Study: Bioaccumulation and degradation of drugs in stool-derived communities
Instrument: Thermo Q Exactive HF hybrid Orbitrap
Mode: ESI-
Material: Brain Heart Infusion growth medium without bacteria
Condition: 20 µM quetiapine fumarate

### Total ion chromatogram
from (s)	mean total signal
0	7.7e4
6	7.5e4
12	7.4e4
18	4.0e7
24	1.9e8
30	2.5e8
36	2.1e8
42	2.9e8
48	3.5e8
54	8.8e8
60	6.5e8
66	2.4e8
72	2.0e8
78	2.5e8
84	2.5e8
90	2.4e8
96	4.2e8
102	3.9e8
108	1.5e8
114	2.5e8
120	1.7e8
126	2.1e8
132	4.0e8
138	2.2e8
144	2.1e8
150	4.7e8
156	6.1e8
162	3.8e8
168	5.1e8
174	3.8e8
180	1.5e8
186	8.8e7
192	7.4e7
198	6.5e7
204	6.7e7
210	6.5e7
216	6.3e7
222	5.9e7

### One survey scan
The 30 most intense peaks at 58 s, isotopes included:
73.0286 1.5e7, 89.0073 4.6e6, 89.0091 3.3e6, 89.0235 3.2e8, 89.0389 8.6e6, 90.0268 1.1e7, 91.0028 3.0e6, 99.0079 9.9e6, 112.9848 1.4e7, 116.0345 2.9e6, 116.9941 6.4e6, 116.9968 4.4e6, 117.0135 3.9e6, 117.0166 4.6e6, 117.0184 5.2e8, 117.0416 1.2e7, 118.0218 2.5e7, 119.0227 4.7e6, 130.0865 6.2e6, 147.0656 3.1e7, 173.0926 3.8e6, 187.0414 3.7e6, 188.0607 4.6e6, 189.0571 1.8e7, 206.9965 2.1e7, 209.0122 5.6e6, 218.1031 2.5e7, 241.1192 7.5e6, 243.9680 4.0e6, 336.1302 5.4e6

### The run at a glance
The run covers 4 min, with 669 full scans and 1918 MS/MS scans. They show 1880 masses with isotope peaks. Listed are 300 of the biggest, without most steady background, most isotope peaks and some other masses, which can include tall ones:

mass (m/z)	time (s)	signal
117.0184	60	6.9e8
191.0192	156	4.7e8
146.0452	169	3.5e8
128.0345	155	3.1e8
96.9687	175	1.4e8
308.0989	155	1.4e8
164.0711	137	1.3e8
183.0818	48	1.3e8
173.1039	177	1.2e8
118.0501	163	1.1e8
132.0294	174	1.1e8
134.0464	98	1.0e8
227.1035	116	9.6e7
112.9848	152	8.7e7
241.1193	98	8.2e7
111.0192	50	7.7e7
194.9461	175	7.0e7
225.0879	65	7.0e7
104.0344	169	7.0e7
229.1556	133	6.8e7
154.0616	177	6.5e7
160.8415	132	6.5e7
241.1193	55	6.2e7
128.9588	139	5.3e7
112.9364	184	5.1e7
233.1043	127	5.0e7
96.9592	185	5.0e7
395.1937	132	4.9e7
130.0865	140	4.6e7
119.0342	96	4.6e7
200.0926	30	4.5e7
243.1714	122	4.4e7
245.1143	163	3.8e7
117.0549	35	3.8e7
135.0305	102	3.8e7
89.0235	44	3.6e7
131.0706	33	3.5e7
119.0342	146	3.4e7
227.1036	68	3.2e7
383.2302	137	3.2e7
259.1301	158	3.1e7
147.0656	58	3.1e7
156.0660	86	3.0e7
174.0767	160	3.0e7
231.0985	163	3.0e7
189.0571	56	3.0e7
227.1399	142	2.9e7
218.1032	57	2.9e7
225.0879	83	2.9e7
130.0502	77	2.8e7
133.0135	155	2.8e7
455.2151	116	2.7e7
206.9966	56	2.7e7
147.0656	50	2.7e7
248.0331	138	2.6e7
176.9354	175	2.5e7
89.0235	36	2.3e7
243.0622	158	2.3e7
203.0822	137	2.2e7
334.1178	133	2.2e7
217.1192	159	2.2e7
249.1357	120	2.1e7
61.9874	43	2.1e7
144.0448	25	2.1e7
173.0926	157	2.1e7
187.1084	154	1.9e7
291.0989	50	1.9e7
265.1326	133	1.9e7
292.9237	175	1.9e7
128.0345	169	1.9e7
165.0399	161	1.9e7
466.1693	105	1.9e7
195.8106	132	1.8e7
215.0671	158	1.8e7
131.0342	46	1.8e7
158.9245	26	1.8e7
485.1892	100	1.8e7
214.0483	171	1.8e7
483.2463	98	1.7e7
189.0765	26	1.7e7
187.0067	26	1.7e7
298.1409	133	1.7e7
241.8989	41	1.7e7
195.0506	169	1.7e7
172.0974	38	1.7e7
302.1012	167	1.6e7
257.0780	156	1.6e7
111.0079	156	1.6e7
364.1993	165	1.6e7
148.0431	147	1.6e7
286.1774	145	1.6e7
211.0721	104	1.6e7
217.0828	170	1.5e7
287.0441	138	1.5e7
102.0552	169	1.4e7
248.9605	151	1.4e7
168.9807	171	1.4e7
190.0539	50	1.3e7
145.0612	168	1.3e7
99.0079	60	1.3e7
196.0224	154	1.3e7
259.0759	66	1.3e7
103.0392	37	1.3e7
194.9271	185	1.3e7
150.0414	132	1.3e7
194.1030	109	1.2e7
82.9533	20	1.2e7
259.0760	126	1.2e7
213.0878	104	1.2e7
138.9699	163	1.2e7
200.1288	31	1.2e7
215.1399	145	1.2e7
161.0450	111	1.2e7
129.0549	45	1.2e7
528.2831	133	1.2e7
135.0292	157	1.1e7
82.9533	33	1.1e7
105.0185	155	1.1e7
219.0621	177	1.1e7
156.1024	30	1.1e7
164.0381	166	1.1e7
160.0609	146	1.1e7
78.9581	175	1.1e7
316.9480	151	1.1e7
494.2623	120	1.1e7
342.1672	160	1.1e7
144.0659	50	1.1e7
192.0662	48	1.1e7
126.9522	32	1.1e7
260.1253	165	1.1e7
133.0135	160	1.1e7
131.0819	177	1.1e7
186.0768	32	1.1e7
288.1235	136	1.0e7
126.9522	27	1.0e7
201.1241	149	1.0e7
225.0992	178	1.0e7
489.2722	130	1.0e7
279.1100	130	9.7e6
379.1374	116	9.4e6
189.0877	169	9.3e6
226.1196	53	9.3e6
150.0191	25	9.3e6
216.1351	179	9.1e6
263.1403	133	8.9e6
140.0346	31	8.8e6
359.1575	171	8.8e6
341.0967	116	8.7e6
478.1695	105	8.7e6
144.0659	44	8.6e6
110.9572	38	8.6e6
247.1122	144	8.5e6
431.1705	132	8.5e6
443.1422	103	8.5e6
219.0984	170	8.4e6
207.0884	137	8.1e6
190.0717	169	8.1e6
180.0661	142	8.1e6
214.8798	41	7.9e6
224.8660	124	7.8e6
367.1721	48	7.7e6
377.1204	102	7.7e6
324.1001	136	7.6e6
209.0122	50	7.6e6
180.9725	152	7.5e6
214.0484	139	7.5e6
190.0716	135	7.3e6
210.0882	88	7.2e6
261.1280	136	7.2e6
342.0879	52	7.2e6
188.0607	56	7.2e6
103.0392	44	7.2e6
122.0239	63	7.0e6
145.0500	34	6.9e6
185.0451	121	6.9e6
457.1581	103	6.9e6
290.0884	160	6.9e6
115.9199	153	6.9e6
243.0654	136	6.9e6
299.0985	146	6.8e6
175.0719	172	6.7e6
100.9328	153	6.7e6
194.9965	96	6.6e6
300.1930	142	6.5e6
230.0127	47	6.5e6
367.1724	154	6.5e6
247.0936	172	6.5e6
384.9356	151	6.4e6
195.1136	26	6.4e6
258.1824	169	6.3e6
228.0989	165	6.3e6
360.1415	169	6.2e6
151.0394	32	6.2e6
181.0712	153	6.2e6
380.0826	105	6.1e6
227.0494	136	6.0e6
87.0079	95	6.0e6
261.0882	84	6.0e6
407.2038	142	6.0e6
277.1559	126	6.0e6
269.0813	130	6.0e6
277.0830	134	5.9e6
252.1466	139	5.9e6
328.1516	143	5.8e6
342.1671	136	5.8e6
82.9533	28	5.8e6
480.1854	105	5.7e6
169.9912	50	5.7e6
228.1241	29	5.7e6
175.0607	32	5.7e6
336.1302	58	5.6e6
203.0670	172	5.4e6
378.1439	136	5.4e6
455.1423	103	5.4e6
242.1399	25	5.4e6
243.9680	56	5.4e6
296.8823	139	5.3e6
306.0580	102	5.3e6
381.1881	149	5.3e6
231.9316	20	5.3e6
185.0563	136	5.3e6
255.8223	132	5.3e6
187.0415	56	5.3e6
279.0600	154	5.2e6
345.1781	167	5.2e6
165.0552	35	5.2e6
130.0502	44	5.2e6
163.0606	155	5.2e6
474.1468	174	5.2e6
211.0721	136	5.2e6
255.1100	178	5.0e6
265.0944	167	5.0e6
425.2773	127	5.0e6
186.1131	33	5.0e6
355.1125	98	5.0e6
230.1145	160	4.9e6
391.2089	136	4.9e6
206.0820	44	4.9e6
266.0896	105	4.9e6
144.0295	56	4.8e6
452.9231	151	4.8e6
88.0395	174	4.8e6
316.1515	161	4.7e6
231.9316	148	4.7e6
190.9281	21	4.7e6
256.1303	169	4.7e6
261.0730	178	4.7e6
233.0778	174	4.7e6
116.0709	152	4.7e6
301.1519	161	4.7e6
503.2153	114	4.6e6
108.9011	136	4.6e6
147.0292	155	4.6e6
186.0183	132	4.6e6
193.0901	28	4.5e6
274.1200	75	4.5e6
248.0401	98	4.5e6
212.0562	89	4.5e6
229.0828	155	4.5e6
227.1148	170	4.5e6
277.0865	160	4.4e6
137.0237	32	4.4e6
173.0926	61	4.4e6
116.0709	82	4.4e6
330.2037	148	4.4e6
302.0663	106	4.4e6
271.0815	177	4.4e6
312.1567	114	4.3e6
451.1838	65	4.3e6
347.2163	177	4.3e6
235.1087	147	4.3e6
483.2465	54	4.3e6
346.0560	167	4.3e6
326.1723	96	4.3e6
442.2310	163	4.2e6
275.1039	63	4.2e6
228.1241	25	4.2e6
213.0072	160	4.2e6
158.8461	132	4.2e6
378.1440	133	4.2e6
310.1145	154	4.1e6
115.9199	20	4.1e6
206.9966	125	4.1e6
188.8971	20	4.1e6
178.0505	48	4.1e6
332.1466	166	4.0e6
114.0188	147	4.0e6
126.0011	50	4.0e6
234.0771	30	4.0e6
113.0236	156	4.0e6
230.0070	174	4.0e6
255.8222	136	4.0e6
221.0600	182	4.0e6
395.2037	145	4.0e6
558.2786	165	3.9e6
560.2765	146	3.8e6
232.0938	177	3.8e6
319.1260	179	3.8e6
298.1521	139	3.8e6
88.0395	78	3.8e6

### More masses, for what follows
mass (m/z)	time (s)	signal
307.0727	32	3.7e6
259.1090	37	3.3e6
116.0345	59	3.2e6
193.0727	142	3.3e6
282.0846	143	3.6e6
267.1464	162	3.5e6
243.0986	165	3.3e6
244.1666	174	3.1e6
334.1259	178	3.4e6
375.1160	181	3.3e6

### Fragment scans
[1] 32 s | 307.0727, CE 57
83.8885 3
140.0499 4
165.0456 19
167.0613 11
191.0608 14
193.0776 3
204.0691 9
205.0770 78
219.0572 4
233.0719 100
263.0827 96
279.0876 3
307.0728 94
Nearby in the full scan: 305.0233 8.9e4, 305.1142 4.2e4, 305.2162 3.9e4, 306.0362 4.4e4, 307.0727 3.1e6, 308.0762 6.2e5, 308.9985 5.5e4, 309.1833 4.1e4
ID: Likely Flazin, O=C(O)c1cc2c([nH]c3ccccc32)c(-c2ccc(CO)o2)n1 (C17H12N2O4, [M-H]-). (p = 0.75).
Assigned peaks:
167.0613: C11H7N2-
191.0608: C13H7N2-
205.0770: C14H9N2-
233.0719: C15H9N2O-
263.0827: C16H11N2O2-
307.0728: C17H11N2O4- (precursor)
Possible structures for C17H12N2O4 [M-H]- (probability):
75% Flazin, O=C(O)c1cc2c([nH]c3ccccc32)c(-c2ccc(CO)o2)n1
25% other

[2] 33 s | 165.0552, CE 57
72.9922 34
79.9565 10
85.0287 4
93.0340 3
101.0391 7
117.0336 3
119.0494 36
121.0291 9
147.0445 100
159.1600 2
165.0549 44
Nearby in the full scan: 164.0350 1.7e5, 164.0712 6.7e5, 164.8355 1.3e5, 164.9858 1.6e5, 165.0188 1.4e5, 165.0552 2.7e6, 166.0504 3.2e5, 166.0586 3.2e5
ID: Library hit: 3-phenyllactic acid; C9H10O3; [M-H]-; c1ccccc1CC(O)C(=O)O.
Assigned peaks:
72.9922: C2HO3-
101.0391: C8H5-
117.0336: C8H5O-
119.0494: C8H7O-
147.0445: C9H7O2-
165.0549: C9H9O3- (precursor)

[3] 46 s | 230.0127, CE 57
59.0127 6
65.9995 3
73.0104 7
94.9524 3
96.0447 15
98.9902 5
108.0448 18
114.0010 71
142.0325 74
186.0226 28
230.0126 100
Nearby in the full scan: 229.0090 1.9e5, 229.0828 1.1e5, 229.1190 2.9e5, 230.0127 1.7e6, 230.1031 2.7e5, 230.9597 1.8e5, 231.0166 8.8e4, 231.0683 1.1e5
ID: [M-H]- of C8H9NO5S; best candidate, uncertain: O=C(O)C1CSC2(C(=O)O)CCC(=O)N12. (p = 0.54).
Assigned peaks:
59.0127: C2H3O2-
73.0104: C3H5S-
96.0447: C5H6NO-
98.9902: C4H3OS-
108.0448: C6H6NO-
114.0010: C4H4NOS-
142.0325: C6H8NOS-
186.0226: C7H8NO3S-
230.0126: C8H8NO5S- (precursor)
Possible structures for C8H9NO5S [M-H]- (probability):
54% O=C(O)C1CSC2(C(=O)O)CCC(=O)N12
46% other

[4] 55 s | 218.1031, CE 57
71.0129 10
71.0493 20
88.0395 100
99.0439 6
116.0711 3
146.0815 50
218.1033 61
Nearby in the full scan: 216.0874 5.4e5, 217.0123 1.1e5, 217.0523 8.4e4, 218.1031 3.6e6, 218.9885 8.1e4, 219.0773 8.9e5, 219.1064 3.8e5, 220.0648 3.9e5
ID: C9H17NO5, seen as [M-H]-. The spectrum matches pantothenic acid, CC(C)(CO)C(O)C(=O)NCCC(=O)O (MSI level 2).
Assigned peaks:
71.0129: C3H3O2-
71.0493: C4H7O-
88.0395: C3H6NO2-
99.0439: C5H7O2-
116.0711: C5H10NO2-
146.0815: C6H12NO3-
218.1033: C9H16NO5- (precursor)

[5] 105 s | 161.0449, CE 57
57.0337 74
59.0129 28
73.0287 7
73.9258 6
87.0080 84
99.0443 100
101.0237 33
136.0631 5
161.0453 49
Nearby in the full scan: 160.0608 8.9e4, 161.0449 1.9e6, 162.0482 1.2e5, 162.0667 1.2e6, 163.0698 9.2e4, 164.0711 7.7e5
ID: Level 3: C6H10O5 | [M-H]- | Meglutol or isomer | CC(O)(CC(=O)O)CC(=O)O.
Assigned peaks:
57.0337: C3H5O-
59.0129: C2H3O2-
73.0287: C3H5O2-
99.0443: C5H7O2-
101.0237: C4H5O3-
161.0453: C6H9O5- (precursor)

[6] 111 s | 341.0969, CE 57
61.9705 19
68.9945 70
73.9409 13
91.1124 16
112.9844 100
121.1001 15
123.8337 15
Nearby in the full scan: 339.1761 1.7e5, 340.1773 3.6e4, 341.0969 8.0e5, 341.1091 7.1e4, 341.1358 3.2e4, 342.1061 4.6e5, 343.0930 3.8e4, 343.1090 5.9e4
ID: [M+CF3COO]- of C10H16N2O4; probably Pyroglutamylvaline, CC(C)C(NC(=O)C1CCC(=O)N1)C(=O)O or a near isomer. (p = 0.79). Likely class: Carboxylic acids and derivatives. Another ion of the same compound would help confirm this.
Assigned peaks:
68.9945: CF3-
112.9844: C2F3O2-
121.1001: C9H13-

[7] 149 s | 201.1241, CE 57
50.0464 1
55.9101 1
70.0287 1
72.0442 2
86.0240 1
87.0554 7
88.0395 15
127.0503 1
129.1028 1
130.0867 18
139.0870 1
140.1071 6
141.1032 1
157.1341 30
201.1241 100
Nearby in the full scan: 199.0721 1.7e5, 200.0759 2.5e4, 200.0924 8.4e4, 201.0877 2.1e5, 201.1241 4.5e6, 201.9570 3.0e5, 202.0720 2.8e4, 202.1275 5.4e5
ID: C9H18N2O3, [M-H]-: Ala-Leu or an isomer (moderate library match). CC(C)CC(NC(=O)C(C)N)C(=O)O Alternative with the same formula: Ala-Ile (CCC(C)C(NC(=O)C(C)N)C(=O)O).
Assigned peaks:
70.0287: C3H4NO-
87.0554: C3H7N2O-
130.0867: C6H12NO2-
140.1071: C8H14NO-
157.1341: C8H17N2O-
201.1241: C9H17N2O3- (precursor)

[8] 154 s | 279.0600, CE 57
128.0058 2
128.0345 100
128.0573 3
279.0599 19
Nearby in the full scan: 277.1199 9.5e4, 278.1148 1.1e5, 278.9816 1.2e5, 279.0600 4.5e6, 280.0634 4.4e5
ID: [M+Na-2H]- of C10H14N2O6; a weak lead is PyroGlu-Glu, O=C(O)CCC(NC(=O)C1CCC(=O)N1)C(=O)O or something close to it. Another ion of the same compound would help confirm this. (p = 0.65).
Assigned peaks:
128.0345: C5H6NO3-
279.0599: C10H12N2NaO6- (precursor)

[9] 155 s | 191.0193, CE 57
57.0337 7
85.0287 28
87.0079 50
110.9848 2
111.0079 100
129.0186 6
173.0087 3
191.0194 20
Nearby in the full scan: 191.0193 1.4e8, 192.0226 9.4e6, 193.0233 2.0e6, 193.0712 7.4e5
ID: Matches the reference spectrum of Citric acid. Formula C6H8O7, ion [M-H]-, structure C(=O)(O)CC(O)(CC(=O)O)C(=O)O.
Assigned peaks:
57.0337: C3H5O-
85.0287: C4H5O2-
87.0079: C3H3O3-
111.0079: C5H3O3-
129.0186: C5H5O4-
173.0087: C6H5O6-
191.0194: C6H7O7- (precursor)

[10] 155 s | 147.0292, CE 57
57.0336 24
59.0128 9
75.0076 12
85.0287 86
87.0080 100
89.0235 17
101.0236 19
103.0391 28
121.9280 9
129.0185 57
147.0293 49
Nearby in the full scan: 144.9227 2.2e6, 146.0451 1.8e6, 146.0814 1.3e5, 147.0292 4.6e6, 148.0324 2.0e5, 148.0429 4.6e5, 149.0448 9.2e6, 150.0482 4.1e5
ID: Citramalic acid, C5H8O5, [M-H]-, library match (level 2). SMILES CC(O)(CC(=O)O)C(=O)O.
Assigned peaks:
57.0336: C3H5O-
59.0128: C2H3O2- acetate or sugar cross-ring ion
85.0287: C4H5O2-
87.0080: C3H3O3-
101.0236: C4H5O3-
103.0391: C4H7O3-
129.0185: C5H5O4-
147.0293: C5H7O5- (precursor)

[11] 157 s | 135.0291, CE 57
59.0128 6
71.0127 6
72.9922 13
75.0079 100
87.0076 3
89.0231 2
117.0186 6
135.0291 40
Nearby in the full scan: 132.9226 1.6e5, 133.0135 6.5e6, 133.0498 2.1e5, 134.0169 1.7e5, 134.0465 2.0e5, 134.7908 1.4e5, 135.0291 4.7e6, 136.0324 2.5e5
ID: Neutral formula C4H8O5 ([M-H]-); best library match Threonic acid, SMILES O=C(O)C(O)C(O)CO.
Assigned peaks:
59.0128: C2H3O2- acetate or sugar cross-ring ion
71.0127: C3H3O2-
72.9922: C2HO3-
75.0079: C2H3O3-
87.0076: C3H3O3-
89.0231: C3H5O3-
117.0186: C4H5O4-
135.0291: C4H7O5- (precursor)

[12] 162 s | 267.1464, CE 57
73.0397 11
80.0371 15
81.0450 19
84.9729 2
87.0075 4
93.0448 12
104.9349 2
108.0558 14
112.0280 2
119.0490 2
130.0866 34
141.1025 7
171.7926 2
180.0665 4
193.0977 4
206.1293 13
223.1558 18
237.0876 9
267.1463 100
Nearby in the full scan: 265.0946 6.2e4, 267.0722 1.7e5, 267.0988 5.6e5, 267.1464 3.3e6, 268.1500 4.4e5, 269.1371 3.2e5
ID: [M-H]- of C12H20N4O3; a weak lead is Histidinyl-Leucine, CC(C)CC(NC(=O)C(N)Cc1c[nH]cn1)C(=O)O or something close to it. (p = 0.58).
Assigned peaks:
73.0397: C2H5N2O-
81.0450: C4H5N2-
87.0075: C3H3O3-
93.0448: C5H5N2-
108.0558: C5H6N3-
119.0490: C8H7O-
130.0866: C6H12NO2-
141.1025: C7H13N2O-
180.0665: C9H10NO3-
193.0977: C10H13N2O2-
206.1293: C11H16N3O-
223.1558: C11H19N4O-
267.1463: C12H19N4O3- (precursor)
Possible structures for C12H20N4O3 [M-H]- (probability):
26% Histidinyl-Leucine, CC(C)CC(NC(=O)C(N)Cc1c[nH]cn1)C(=O)O
16% Histidinyl-Isoleucine, CCC(C)C(NC(=O)C(N)Cc1c[nH]cn1)C(=O)O
58% other

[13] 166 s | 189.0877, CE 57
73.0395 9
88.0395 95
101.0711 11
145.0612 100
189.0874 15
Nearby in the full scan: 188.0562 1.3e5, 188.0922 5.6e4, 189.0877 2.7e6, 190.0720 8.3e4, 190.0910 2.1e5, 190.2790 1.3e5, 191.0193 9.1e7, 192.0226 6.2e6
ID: [M-H]- of C7H14N2O4; a weak lead is H-thr-ala-oh, CC(NC(=O)C(N)C(C)O)C(=O)O or something close to it. (p = 0.57).
Assigned peaks:
73.0395: C2H5N2O-
88.0395: C3H6NO2-
101.0711: C4H9N2O-
145.0612: C5H9N2O3-
189.0874: C7H13N2O4- (precursor)

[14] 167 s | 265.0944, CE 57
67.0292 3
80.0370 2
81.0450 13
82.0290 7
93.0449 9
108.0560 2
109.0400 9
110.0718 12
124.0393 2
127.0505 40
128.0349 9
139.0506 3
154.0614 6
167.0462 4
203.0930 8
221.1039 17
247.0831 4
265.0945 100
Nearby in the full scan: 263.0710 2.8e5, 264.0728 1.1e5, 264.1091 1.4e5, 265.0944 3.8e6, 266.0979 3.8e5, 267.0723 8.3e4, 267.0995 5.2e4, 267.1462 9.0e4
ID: [M-H]- of C11H14N4O4; probably O=C1CCC(C(=O)NC(Cc2cnc[nH]2)C(=O)O)N1 or a near isomer. (p = 0.71). Likely class: Carboxylic acids and derivatives.
Assigned peaks:
67.0292: C3H3N2-
81.0450: C4H5N2-
82.0290: C4H4NO-
93.0449: C5H5N2-
108.0560: C5H6N3-
109.0400: C5H5N2O-
110.0718: C5H8N3-
124.0393: C6H6NO2-
127.0505: C5H7N2O2-
128.0349: C5H6NO3-
139.0506: C6H7N2O2-
154.0614: C6H8N3O2-
167.0462: C7H7N2O3-
203.0930: C10H11N4O-
221.1039: C10H13N4O2-
247.0831: C11H11N4O3-
265.0945: C11H13N4O4- (precursor)

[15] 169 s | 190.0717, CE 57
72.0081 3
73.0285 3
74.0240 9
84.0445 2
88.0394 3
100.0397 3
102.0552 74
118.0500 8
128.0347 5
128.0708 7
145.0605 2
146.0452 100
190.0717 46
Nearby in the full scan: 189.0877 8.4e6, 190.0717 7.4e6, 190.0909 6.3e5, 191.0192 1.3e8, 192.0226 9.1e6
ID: [M-H]- of C7H13NO5; best candidate, uncertain: N-lactoylthreonine, CC(O)C(=O)NC(C(=O)O)C(C)O. (p = 0.65). Likely class: Carboxylic acids and derivatives.
Assigned peaks:
74.0240: C2H4NO2-
102.0552: C4H8NO2-
118.0500: C4H8NO3-
128.0347: C5H6NO3-
128.0708: C6H10NO2-
146.0452: C5H8NO4-
190.0717: C7H12NO5- (precursor)
Possible structures for C7H13NO5 [M-H]- (probability):
65% N-lactoylthreonine, CC(O)C(=O)NC(C(=O)O)C(C)O
35% other

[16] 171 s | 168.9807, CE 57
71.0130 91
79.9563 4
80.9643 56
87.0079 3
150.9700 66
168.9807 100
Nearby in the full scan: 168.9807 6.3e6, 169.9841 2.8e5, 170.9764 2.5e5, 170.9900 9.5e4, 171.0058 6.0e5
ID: Likely 3-sulfolactic acid, O=C(O)C(O)CS(=O)(=O)O (C3H6O6S, [M-H]-). (p = 0.77).
Assigned peaks:
71.0130: C3H3O2-
80.9643: HO3S-
150.9700: C3H3O5S-
168.9807: C3H5O6S- (precursor)
Possible structures for C3H6O6S [M-H]- (probability):
77% 3-sulfolactic acid, O=C(O)C(O)CS(=O)(=O)O
23% other

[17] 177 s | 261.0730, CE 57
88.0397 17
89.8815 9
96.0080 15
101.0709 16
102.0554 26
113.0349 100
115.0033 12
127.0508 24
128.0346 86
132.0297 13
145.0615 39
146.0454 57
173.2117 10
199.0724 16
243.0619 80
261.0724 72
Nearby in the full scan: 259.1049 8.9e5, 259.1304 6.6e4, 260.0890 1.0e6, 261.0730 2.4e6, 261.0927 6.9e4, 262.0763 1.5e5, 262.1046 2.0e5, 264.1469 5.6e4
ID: Tentative: Asp-Glu (C9H14N2O7, [M-H]-), O=C(O)CCC(NC(=O)C(N)CC(=O)O)C(=O)O, or a close isomer.
Assigned peaks:
96.0080: C4H2NO2-
102.0554: C4H8NO2-
113.0349: C4H5N2O2-
128.0346: C5H6NO3-
146.0454: C5H8NO4-
199.0724: C8H11N2O4-
243.0619: C9H11N2O6-
261.0724: C9H13N2O7- (precursor)

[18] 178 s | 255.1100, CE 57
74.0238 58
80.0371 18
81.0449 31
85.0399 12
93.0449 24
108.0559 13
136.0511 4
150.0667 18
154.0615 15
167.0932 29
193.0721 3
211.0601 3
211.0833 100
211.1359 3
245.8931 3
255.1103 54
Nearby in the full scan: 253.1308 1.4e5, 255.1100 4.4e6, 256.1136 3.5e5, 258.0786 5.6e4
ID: [M-H]- of C10H16N4O4; probably Histidylthreonine, CC(O)C(NC(=O)C(N)Cc1c[nH]cn1)C(=O)O or a near isomer. (p = 0.71).
Assigned peaks:
74.0238: C2H4NO2-
81.0449: C4H5N2-
85.0399: C3H5N2O-
93.0449: C5H5N2-
108.0559: C5H6N3-
136.0511: C6H6N3O-
150.0667: C7H8N3O-
154.0615: C6H8N3O2-
167.0932: C7H11N4O-
211.0833: C8H11N4O3-
255.1103: C10H15N4O4- (precursor)

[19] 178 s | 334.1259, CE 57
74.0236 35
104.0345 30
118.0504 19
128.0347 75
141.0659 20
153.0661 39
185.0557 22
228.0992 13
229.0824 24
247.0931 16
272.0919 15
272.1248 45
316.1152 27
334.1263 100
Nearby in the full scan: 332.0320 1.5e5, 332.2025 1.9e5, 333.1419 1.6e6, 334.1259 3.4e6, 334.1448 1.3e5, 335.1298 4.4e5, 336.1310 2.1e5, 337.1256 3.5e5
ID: [M-H]- of C12H21N3O8; a weak lead is Thr-Glu-Ser, CC(O)C(N)C(=O)NC(CCC(=O)O)C(=O)NC(CO)C(=O)O or something close to it. (p = 0.59). Likely class: Polypeptides.
Assigned peaks:
74.0236: C2H4NO2-
104.0345: C3H6NO3-
118.0504: C4H8NO3-
128.0347: C5H6NO3-
141.0659: C6H9N2O2-
153.0661: C7H9N2O2-
185.0557: C7H9N2O4-
229.0824: C9H13N2O5-
247.0931: C9H15N2O6-
272.1248: C11H18N3O5-
316.1152: C12H18N3O7-
334.1263: C12H20N3O8- (precursor)

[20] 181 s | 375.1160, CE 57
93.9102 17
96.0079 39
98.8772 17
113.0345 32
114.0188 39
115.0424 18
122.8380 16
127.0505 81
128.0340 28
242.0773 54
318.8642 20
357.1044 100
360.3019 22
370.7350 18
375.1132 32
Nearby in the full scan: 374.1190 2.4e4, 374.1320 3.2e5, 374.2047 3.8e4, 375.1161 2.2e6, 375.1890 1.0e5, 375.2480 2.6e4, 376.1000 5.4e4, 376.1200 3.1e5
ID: [M-H]- of C13H20N4O9; probably Asp-Glu-Asn, NC(=O)CC(NC(=O)C(CCC(=O)O)NC(=O)C(N)CC(=O)O)C(=O)O or a near isomer. (p = 0.71).
Assigned peaks:
96.0079: C4H2NO2-
113.0345: C4H5N2O2-
114.0188: C4H4NO3-
127.0505: C5H7N2O2-
128.0340: C5H6NO3-
242.0773: C9H12N3O5-
357.1044: C13H17N4O8-
375.1132: C13H19N4O9- (precursor)

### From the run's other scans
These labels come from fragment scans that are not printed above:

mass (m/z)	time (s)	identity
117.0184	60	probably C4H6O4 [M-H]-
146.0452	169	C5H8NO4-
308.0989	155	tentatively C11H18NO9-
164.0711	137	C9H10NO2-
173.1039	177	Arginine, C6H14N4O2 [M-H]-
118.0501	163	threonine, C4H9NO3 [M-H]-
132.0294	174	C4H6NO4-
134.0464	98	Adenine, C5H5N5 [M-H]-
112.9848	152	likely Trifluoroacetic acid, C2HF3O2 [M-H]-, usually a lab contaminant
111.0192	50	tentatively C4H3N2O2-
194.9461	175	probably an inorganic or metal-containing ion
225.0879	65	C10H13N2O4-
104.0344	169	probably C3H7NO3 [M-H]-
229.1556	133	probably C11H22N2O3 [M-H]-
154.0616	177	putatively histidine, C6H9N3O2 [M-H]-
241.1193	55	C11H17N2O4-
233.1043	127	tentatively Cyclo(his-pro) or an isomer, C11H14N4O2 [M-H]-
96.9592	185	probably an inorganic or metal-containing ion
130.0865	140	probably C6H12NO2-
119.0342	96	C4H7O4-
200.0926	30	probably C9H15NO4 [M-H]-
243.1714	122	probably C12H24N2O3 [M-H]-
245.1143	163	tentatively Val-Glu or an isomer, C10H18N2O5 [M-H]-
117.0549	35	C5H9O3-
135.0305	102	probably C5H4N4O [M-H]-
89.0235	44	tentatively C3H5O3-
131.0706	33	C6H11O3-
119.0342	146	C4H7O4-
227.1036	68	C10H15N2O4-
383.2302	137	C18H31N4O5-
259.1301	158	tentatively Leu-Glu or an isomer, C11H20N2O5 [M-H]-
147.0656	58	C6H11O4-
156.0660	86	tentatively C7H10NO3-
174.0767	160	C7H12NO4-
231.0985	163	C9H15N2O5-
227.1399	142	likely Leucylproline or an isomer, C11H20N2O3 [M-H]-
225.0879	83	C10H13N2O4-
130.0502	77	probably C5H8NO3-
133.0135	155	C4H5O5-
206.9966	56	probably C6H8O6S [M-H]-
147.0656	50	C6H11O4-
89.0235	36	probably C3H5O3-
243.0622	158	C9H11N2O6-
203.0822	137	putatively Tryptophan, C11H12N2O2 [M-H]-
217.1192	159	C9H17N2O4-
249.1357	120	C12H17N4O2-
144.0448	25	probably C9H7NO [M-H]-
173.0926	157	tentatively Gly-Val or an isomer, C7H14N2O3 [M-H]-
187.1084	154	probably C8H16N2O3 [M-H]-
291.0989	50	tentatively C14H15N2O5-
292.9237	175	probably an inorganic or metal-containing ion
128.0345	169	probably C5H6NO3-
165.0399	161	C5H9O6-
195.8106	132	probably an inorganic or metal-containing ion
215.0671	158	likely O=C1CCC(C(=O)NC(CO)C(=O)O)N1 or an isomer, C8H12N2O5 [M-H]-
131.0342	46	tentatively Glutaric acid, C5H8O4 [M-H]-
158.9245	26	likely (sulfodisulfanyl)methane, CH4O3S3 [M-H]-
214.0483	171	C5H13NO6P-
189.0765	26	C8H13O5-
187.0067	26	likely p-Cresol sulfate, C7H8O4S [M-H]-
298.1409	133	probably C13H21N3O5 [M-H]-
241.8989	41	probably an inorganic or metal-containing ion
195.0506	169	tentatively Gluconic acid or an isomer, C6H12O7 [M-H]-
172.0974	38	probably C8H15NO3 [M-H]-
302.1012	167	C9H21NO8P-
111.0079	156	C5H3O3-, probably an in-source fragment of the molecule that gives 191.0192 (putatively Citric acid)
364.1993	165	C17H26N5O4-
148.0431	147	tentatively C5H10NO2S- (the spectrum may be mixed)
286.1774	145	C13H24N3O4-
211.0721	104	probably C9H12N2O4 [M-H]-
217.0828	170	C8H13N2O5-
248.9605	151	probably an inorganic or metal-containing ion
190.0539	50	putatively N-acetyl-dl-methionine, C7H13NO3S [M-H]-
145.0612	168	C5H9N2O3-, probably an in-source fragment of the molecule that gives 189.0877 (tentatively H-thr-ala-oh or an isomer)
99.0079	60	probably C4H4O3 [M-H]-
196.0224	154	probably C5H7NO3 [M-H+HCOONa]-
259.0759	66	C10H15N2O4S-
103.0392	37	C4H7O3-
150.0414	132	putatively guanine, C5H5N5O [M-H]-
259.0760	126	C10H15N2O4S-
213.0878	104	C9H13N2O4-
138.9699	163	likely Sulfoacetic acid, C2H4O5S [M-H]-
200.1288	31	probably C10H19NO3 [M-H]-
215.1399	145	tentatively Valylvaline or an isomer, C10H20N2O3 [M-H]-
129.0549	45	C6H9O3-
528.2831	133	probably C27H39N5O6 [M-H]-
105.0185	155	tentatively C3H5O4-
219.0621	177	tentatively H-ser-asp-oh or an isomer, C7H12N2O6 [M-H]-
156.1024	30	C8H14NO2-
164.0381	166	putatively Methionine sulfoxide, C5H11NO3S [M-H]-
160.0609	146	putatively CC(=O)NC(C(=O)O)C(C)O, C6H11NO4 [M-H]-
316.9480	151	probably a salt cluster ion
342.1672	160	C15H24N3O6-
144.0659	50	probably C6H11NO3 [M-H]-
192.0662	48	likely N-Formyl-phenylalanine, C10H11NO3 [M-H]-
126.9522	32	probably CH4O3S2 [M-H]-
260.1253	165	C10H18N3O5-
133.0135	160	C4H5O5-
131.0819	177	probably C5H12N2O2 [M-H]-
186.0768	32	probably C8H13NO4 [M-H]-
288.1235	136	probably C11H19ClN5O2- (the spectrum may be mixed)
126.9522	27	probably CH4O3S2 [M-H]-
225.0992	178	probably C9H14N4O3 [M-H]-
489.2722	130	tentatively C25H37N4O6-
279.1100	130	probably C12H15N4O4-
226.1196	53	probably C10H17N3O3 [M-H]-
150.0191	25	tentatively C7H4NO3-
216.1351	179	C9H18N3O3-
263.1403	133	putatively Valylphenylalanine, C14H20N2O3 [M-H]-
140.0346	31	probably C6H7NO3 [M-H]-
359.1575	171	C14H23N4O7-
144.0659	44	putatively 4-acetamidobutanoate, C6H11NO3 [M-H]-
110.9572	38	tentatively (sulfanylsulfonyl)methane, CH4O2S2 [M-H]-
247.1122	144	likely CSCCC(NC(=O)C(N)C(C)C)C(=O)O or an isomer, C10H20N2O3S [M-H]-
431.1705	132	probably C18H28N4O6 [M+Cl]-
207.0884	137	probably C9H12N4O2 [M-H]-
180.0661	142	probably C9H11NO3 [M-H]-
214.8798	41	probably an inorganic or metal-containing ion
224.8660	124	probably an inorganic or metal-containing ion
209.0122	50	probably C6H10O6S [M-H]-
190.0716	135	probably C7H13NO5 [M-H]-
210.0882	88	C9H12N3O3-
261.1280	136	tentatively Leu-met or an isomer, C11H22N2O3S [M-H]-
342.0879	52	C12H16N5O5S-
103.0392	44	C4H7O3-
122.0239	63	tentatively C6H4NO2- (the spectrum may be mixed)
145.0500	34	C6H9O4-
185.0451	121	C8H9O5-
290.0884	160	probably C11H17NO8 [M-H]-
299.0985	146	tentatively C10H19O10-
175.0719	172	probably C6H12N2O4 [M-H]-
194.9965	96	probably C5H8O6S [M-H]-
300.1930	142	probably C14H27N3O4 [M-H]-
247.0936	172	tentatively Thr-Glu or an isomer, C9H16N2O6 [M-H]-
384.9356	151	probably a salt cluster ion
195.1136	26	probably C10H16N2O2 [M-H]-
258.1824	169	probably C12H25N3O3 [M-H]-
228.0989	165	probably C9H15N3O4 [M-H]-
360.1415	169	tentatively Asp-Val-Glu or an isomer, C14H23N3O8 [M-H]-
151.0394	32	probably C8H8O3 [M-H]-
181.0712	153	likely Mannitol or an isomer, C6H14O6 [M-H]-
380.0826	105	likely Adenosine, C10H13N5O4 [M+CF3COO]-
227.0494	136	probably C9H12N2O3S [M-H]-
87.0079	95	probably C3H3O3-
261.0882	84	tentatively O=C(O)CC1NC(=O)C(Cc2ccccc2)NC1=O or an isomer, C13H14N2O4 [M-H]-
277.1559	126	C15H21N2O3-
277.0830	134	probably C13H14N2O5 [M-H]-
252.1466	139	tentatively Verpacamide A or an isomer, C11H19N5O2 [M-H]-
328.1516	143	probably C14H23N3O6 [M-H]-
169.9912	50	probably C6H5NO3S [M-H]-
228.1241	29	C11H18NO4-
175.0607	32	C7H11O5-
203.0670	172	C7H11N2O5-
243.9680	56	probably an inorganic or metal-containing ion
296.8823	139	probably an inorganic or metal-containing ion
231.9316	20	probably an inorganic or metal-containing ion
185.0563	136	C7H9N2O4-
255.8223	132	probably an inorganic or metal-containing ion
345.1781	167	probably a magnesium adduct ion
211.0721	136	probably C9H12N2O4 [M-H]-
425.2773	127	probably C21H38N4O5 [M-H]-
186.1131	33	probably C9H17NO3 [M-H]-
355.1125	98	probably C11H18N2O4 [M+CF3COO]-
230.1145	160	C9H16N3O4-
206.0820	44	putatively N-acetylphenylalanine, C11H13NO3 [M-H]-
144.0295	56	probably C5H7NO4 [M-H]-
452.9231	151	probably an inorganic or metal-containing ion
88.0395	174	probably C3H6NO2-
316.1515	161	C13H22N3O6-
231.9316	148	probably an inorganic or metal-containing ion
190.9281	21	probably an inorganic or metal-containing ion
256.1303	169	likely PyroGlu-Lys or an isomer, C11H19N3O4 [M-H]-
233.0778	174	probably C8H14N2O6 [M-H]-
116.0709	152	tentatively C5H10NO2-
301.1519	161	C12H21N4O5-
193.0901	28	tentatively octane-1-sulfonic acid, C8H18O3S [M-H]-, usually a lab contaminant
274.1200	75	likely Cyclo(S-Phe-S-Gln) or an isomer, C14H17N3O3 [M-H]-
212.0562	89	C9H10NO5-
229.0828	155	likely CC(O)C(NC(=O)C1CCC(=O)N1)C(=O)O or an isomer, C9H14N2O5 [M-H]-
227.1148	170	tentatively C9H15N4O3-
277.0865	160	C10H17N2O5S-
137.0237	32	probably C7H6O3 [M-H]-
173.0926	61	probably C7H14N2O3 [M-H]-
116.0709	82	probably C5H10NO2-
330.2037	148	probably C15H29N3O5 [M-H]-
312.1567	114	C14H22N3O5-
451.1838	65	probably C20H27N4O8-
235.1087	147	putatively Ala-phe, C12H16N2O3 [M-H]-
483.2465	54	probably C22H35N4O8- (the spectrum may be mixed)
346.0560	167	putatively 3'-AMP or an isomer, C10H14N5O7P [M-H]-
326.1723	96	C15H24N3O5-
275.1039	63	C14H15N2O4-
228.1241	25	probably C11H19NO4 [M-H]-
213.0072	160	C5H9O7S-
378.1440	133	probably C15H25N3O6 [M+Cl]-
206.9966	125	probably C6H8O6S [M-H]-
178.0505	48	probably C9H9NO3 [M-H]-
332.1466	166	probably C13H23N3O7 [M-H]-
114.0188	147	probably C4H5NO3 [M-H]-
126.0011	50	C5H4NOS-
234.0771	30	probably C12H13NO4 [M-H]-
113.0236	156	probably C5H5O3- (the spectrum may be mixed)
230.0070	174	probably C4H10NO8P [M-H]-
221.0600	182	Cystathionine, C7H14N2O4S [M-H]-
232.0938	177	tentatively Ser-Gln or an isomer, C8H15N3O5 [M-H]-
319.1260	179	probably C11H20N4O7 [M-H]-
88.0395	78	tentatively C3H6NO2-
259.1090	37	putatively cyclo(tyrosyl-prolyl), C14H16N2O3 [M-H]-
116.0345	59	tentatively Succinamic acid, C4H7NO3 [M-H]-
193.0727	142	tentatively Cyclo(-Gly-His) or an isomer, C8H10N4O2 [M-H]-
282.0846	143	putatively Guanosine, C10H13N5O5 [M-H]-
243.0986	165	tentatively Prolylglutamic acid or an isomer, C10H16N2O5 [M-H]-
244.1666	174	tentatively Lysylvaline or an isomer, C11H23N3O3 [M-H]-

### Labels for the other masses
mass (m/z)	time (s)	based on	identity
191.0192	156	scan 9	putatively Citric acid, C6H8O7 [M-H]-
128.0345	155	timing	probably [M-H]- of the molecule that gives 196.0224 (C5H7NO3)
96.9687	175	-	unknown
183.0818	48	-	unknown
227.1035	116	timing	probably [M-H]- of the molecule that gives 341.0967 (likely Pyroglutamylvaline or an isomer)
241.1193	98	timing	probably [M-H]- of the molecule that gives 355.1125 (C11H18N2O4)
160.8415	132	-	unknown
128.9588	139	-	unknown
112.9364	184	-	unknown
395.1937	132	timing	probably [M-H]- of the molecule that gives 431.1705 (C18H28N4O6)
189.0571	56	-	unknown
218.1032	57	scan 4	putatively pantothenic acid, C9H17NO5 [M-H]-
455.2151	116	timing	probably [2M-H]- of the molecule that gives 341.0967 (likely Pyroglutamylvaline or an isomer)
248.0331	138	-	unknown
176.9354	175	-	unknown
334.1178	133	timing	probably [M+Cl]- of the molecule that gives 298.1409 (C13H21N3O5)
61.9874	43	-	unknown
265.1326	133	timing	probably [M+Cl]- of the molecule that gives 229.1556 (C11H22N2O3)
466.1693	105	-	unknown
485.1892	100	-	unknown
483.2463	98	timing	probably [2M-H]- of the molecule that gives 355.1125 (C11H18N2O4)
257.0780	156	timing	probably [M-H]- of the molecule that gives 279.0600 (tentatively PyroGlu-Glu or an isomer)
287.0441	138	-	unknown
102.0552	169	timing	probably an in-source fragment of the molecule that gives 190.0717 (tentatively N-lactoylthreonine)
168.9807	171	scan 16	likely 3-sulfolactic acid, C3H6O6S [M-H]-
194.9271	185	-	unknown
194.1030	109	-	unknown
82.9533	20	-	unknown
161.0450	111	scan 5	tentatively Meglutol or an isomer, C6H10O5 [M-H]-
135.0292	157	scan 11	putatively Threonic acid, C4H8O5 [M-H]-
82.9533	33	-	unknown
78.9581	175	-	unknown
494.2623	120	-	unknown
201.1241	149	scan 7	tentatively Ala-Leu or an isomer, C9H18N2O3 [M-H]-
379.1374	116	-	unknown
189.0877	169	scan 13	tentatively H-thr-ala-oh or an isomer, C7H14N2O4 [M-H]-
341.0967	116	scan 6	likely Pyroglutamylvaline or an isomer, C10H16N2O4 [M+CF3COO]-
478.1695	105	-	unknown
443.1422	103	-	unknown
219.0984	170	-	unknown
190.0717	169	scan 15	tentatively N-lactoylthreonine, C7H13NO5 [M-H]-
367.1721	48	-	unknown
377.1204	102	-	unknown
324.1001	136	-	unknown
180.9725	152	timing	probably [M-H+HCOONa]- of the molecule that gives 112.9848 (likely Trifluoroacetic acid), usually a lab contaminant
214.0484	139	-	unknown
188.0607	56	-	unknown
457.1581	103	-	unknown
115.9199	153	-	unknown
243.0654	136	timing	probably [M+Cl]- of the molecule that gives 207.0884 (C9H12N4O2)
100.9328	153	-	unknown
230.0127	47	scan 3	tentatively O=C(O)C1CSC2(C(=O)O)CCC(=O)N12, C8H9NO5S [M-H]-
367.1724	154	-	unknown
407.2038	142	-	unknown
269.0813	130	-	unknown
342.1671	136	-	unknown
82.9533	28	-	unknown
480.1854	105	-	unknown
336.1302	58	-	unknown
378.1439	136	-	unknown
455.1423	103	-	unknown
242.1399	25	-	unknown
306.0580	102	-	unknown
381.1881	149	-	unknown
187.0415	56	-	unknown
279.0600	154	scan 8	tentatively PyroGlu-Glu or an isomer, C10H14N2O6 [M+Na-2H]-
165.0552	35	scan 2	putatively 3-phenyllactic acid, C9H10O3 [M-H]-
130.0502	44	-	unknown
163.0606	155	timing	probably [M-H-H2O]- of the molecule that gives 181.0712 (likely Mannitol or an isomer)
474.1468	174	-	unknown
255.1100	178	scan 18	likely Histidylthreonine or an isomer, C10H16N4O4 [M-H]-
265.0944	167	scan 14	likely O=C1CCC(C(=O)NC(Cc2cnc[nH]2)C(=O)O)N1 or an isomer, C11H14N4O4 [M-H]-
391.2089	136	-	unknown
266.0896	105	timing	probably [M-H]- of the molecule that gives 380.0826 (likely Adenosine)
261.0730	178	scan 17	tentatively Asp-Glu or an isomer, C9H14N2O7 [M-H]-
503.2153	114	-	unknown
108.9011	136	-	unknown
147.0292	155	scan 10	putatively Citramalic acid, C5H8O5 [M-H]-
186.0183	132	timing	probably [M+Cl]- of the molecule that gives 150.0414 (putatively guanine)
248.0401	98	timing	probably [M+CF3COO]- of the molecule that gives 134.0464 (Adenine)
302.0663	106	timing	probably [M+Cl]- of the molecule that gives 380.0826 (likely Adenosine)
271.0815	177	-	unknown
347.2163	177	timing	probably [2M-H]- of the molecule that gives 173.1039 (Arginine)
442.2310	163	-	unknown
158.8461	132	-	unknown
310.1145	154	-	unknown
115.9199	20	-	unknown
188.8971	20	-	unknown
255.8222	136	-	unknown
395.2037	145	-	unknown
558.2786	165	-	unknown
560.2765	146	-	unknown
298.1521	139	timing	probably [M+HCOO]- of the molecule that gives 252.1466 (tentatively Verpacamide A or an isomer)
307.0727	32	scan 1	likely Flazin, C17H12N2O4 [M-H]-
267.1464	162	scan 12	tentatively Histidinyl-Leucine or an isomer, C12H20N4O3 [M-H]-
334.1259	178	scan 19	tentatively Thr-Glu-Ser or an isomer, C12H21N3O8 [M-H]-
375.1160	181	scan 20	likely Asp-Glu-Asn or an isomer, C13H20N4O9 [M-H]-

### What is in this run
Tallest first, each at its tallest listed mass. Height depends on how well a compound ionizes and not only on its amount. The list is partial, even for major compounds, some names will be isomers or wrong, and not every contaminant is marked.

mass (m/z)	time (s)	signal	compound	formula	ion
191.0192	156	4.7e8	putatively Citric acid	C6H8O7	[M-H]-
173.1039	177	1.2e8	Arginine	C6H14N4O2	[M-H]-
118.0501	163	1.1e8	threonine	C4H9NO3	[M-H]-
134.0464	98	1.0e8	Adenine	C5H5N5	[M-H]-
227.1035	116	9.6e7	likely Pyroglutamylvaline or an isomer	C10H16N2O4	probably [M-H]-
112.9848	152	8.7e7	likely Trifluoroacetic acid, usually a lab contaminant	C2HF3O2	[M-H]-
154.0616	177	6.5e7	putatively histidine	C6H9N3O2	[M-H]-
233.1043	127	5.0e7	tentatively Cyclo(his-pro) or an isomer	C11H14N4O2	[M-H]-
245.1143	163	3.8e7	tentatively Val-Glu or an isomer	C10H18N2O5	[M-H]-
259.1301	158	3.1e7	tentatively Leu-Glu or an isomer	C11H20N2O5	[M-H]-
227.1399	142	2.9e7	likely Leucylproline or an isomer	C11H20N2O3	[M-H]-
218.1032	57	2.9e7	putatively pantothenic acid	C9H17NO5	[M-H]-
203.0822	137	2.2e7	putatively Tryptophan	C11H12N2O2	[M-H]-
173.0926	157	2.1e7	tentatively Gly-Val or an isomer	C7H14N2O3	[M-H]-
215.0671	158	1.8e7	likely O=C1CCC(C(=O)NC(CO)C(=O)O)N1 or an isomer	C8H12N2O5	[M-H]-
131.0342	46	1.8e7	tentatively Glutaric acid	C5H8O4	[M-H]-
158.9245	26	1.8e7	likely (sulfodisulfanyl)methane	CH4O3S3	[M-H]-
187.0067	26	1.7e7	likely p-Cresol sulfate	C7H8O4S	[M-H]-
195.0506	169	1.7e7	tentatively Gluconic acid or an isomer	C6H12O7	[M-H]-
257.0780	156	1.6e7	tentatively PyroGlu-Glu or an isomer	C10H14N2O6	probably [M-H]-
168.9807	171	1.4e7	likely 3-sulfolactic acid	C3H6O6S	[M-H]-
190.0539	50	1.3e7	putatively N-acetyl-dl-methionine	C7H13NO3S	[M-H]-
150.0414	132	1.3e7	putatively guanine	C5H5N5O	[M-H]-
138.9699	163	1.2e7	likely Sulfoacetic acid	C2H4O5S	[M-H]-
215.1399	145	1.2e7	tentatively Valylvaline or an isomer	C10H20N2O3	[M-H]-
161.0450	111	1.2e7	tentatively Meglutol or an isomer	C6H10O5	[M-H]-
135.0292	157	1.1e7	putatively Threonic acid	C4H8O5	[M-H]-
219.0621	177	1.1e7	tentatively H-ser-asp-oh or an isomer	C7H12N2O6	[M-H]-
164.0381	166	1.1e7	putatively Methionine sulfoxide	C5H11NO3S	[M-H]-
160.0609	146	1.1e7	putatively CC(=O)NC(C(=O)O)C(C)O	C6H11NO4	[M-H]-
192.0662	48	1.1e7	likely N-Formyl-phenylalanine	C10H11NO3	[M-H]-
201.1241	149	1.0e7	tentatively Ala-Leu or an isomer	C9H18N2O3	[M-H]-
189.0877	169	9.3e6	tentatively H-thr-ala-oh or an isomer	C7H14N2O4	[M-H]-
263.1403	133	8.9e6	putatively Valylphenylalanine	C14H20N2O3	[M-H]-
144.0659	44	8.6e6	putatively 4-acetamidobutanoate	C6H11NO3	[M-H]-
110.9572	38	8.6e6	tentatively (sulfanylsulfonyl)methane	CH4O2S2	[M-H]-
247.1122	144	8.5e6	likely CSCCC(NC(=O)C(N)C(C)C)C(=O)O or an isomer	C10H20N2O3S	[M-H]-
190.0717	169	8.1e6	tentatively N-lactoylthreonine	C7H13NO5	[M-H]-
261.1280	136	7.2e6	tentatively Leu-met or an isomer	C11H22N2O3S	[M-H]-
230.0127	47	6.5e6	tentatively O=C(O)C1CSC2(C(=O)O)CCC(=O)N12	C8H9NO5S	[M-H]-
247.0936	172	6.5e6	tentatively Thr-Glu or an isomer	C9H16N2O6	[M-H]-
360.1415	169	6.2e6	tentatively Asp-Val-Glu or an isomer	C14H23N3O8	[M-H]-
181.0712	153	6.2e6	likely Mannitol or an isomer	C6H14O6	[M-H]-
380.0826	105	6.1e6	likely Adenosine	C10H13N5O4	[M+CF3COO]-
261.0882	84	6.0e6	tentatively O=C(O)CC1NC(=O)C(Cc2ccccc2)NC1=O or an isomer	C13H14N2O4	[M-H]-
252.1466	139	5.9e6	tentatively Verpacamide A or an isomer	C11H19N5O2	[M-H]-
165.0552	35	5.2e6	putatively 3-phenyllactic acid	C9H10O3	[M-H]-
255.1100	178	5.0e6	likely Histidylthreonine or an isomer	C10H16N4O4	[M-H]-
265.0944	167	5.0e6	likely O=C1CCC(C(=O)NC(Cc2cnc[nH]2)C(=O)O)N1 or an isomer	C11H14N4O4	[M-H]-
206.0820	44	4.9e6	putatively N-acetylphenylalanine	C11H13NO3	[M-H]-
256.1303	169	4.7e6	likely PyroGlu-Lys or an isomer	C11H19N3O4	[M-H]-
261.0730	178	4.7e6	tentatively Asp-Glu or an isomer	C9H14N2O7	[M-H]-
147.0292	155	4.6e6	putatively Citramalic acid	C5H8O5	[M-H]-
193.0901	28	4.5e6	tentatively octane-1-sulfonic acid, usually a lab contaminant	C8H18O3S	[M-H]-
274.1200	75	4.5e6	likely Cyclo(S-Phe-S-Gln) or an isomer	C14H17N3O3	[M-H]-
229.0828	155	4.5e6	likely CC(O)C(NC(=O)C1CCC(=O)N1)C(=O)O or an isomer	C9H14N2O5	[M-H]-
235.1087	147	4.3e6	putatively Ala-phe	C12H16N2O3	[M-H]-
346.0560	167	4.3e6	putatively 3'-AMP or an isomer	C10H14N5O7P	[M-H]-
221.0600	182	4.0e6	Cystathionine	C7H14N2O4S	[M-H]-
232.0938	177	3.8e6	tentatively Ser-Gln or an isomer	C8H15N3O5	[M-H]-
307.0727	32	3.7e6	likely Flazin	C17H12N2O4	[M-H]-
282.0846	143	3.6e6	putatively Guanosine	C10H13N5O5	[M-H]-
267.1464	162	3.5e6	tentatively Histidinyl-Leucine or an isomer	C12H20N4O3	[M-H]-
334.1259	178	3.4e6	tentatively Thr-Glu-Ser or an isomer	C12H21N3O8	[M-H]-
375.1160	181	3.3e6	likely Asp-Glu-Asn or an isomer	C13H20N4O9	[M-H]-
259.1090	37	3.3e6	putatively cyclo(tyrosyl-prolyl)	C14H16N2O3	[M-H]-
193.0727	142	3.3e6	tentatively Cyclo(-Gly-His) or an isomer	C8H10N4O2	[M-H]-
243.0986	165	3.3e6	tentatively Prolylglutamic acid or an isomer	C10H16N2O5	[M-H]-
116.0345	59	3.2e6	tentatively Succinamic acid	C4H7NO3	[M-H]-
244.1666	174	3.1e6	tentatively Lysylvaline or an isomer	C11H23N3O3	[M-H]-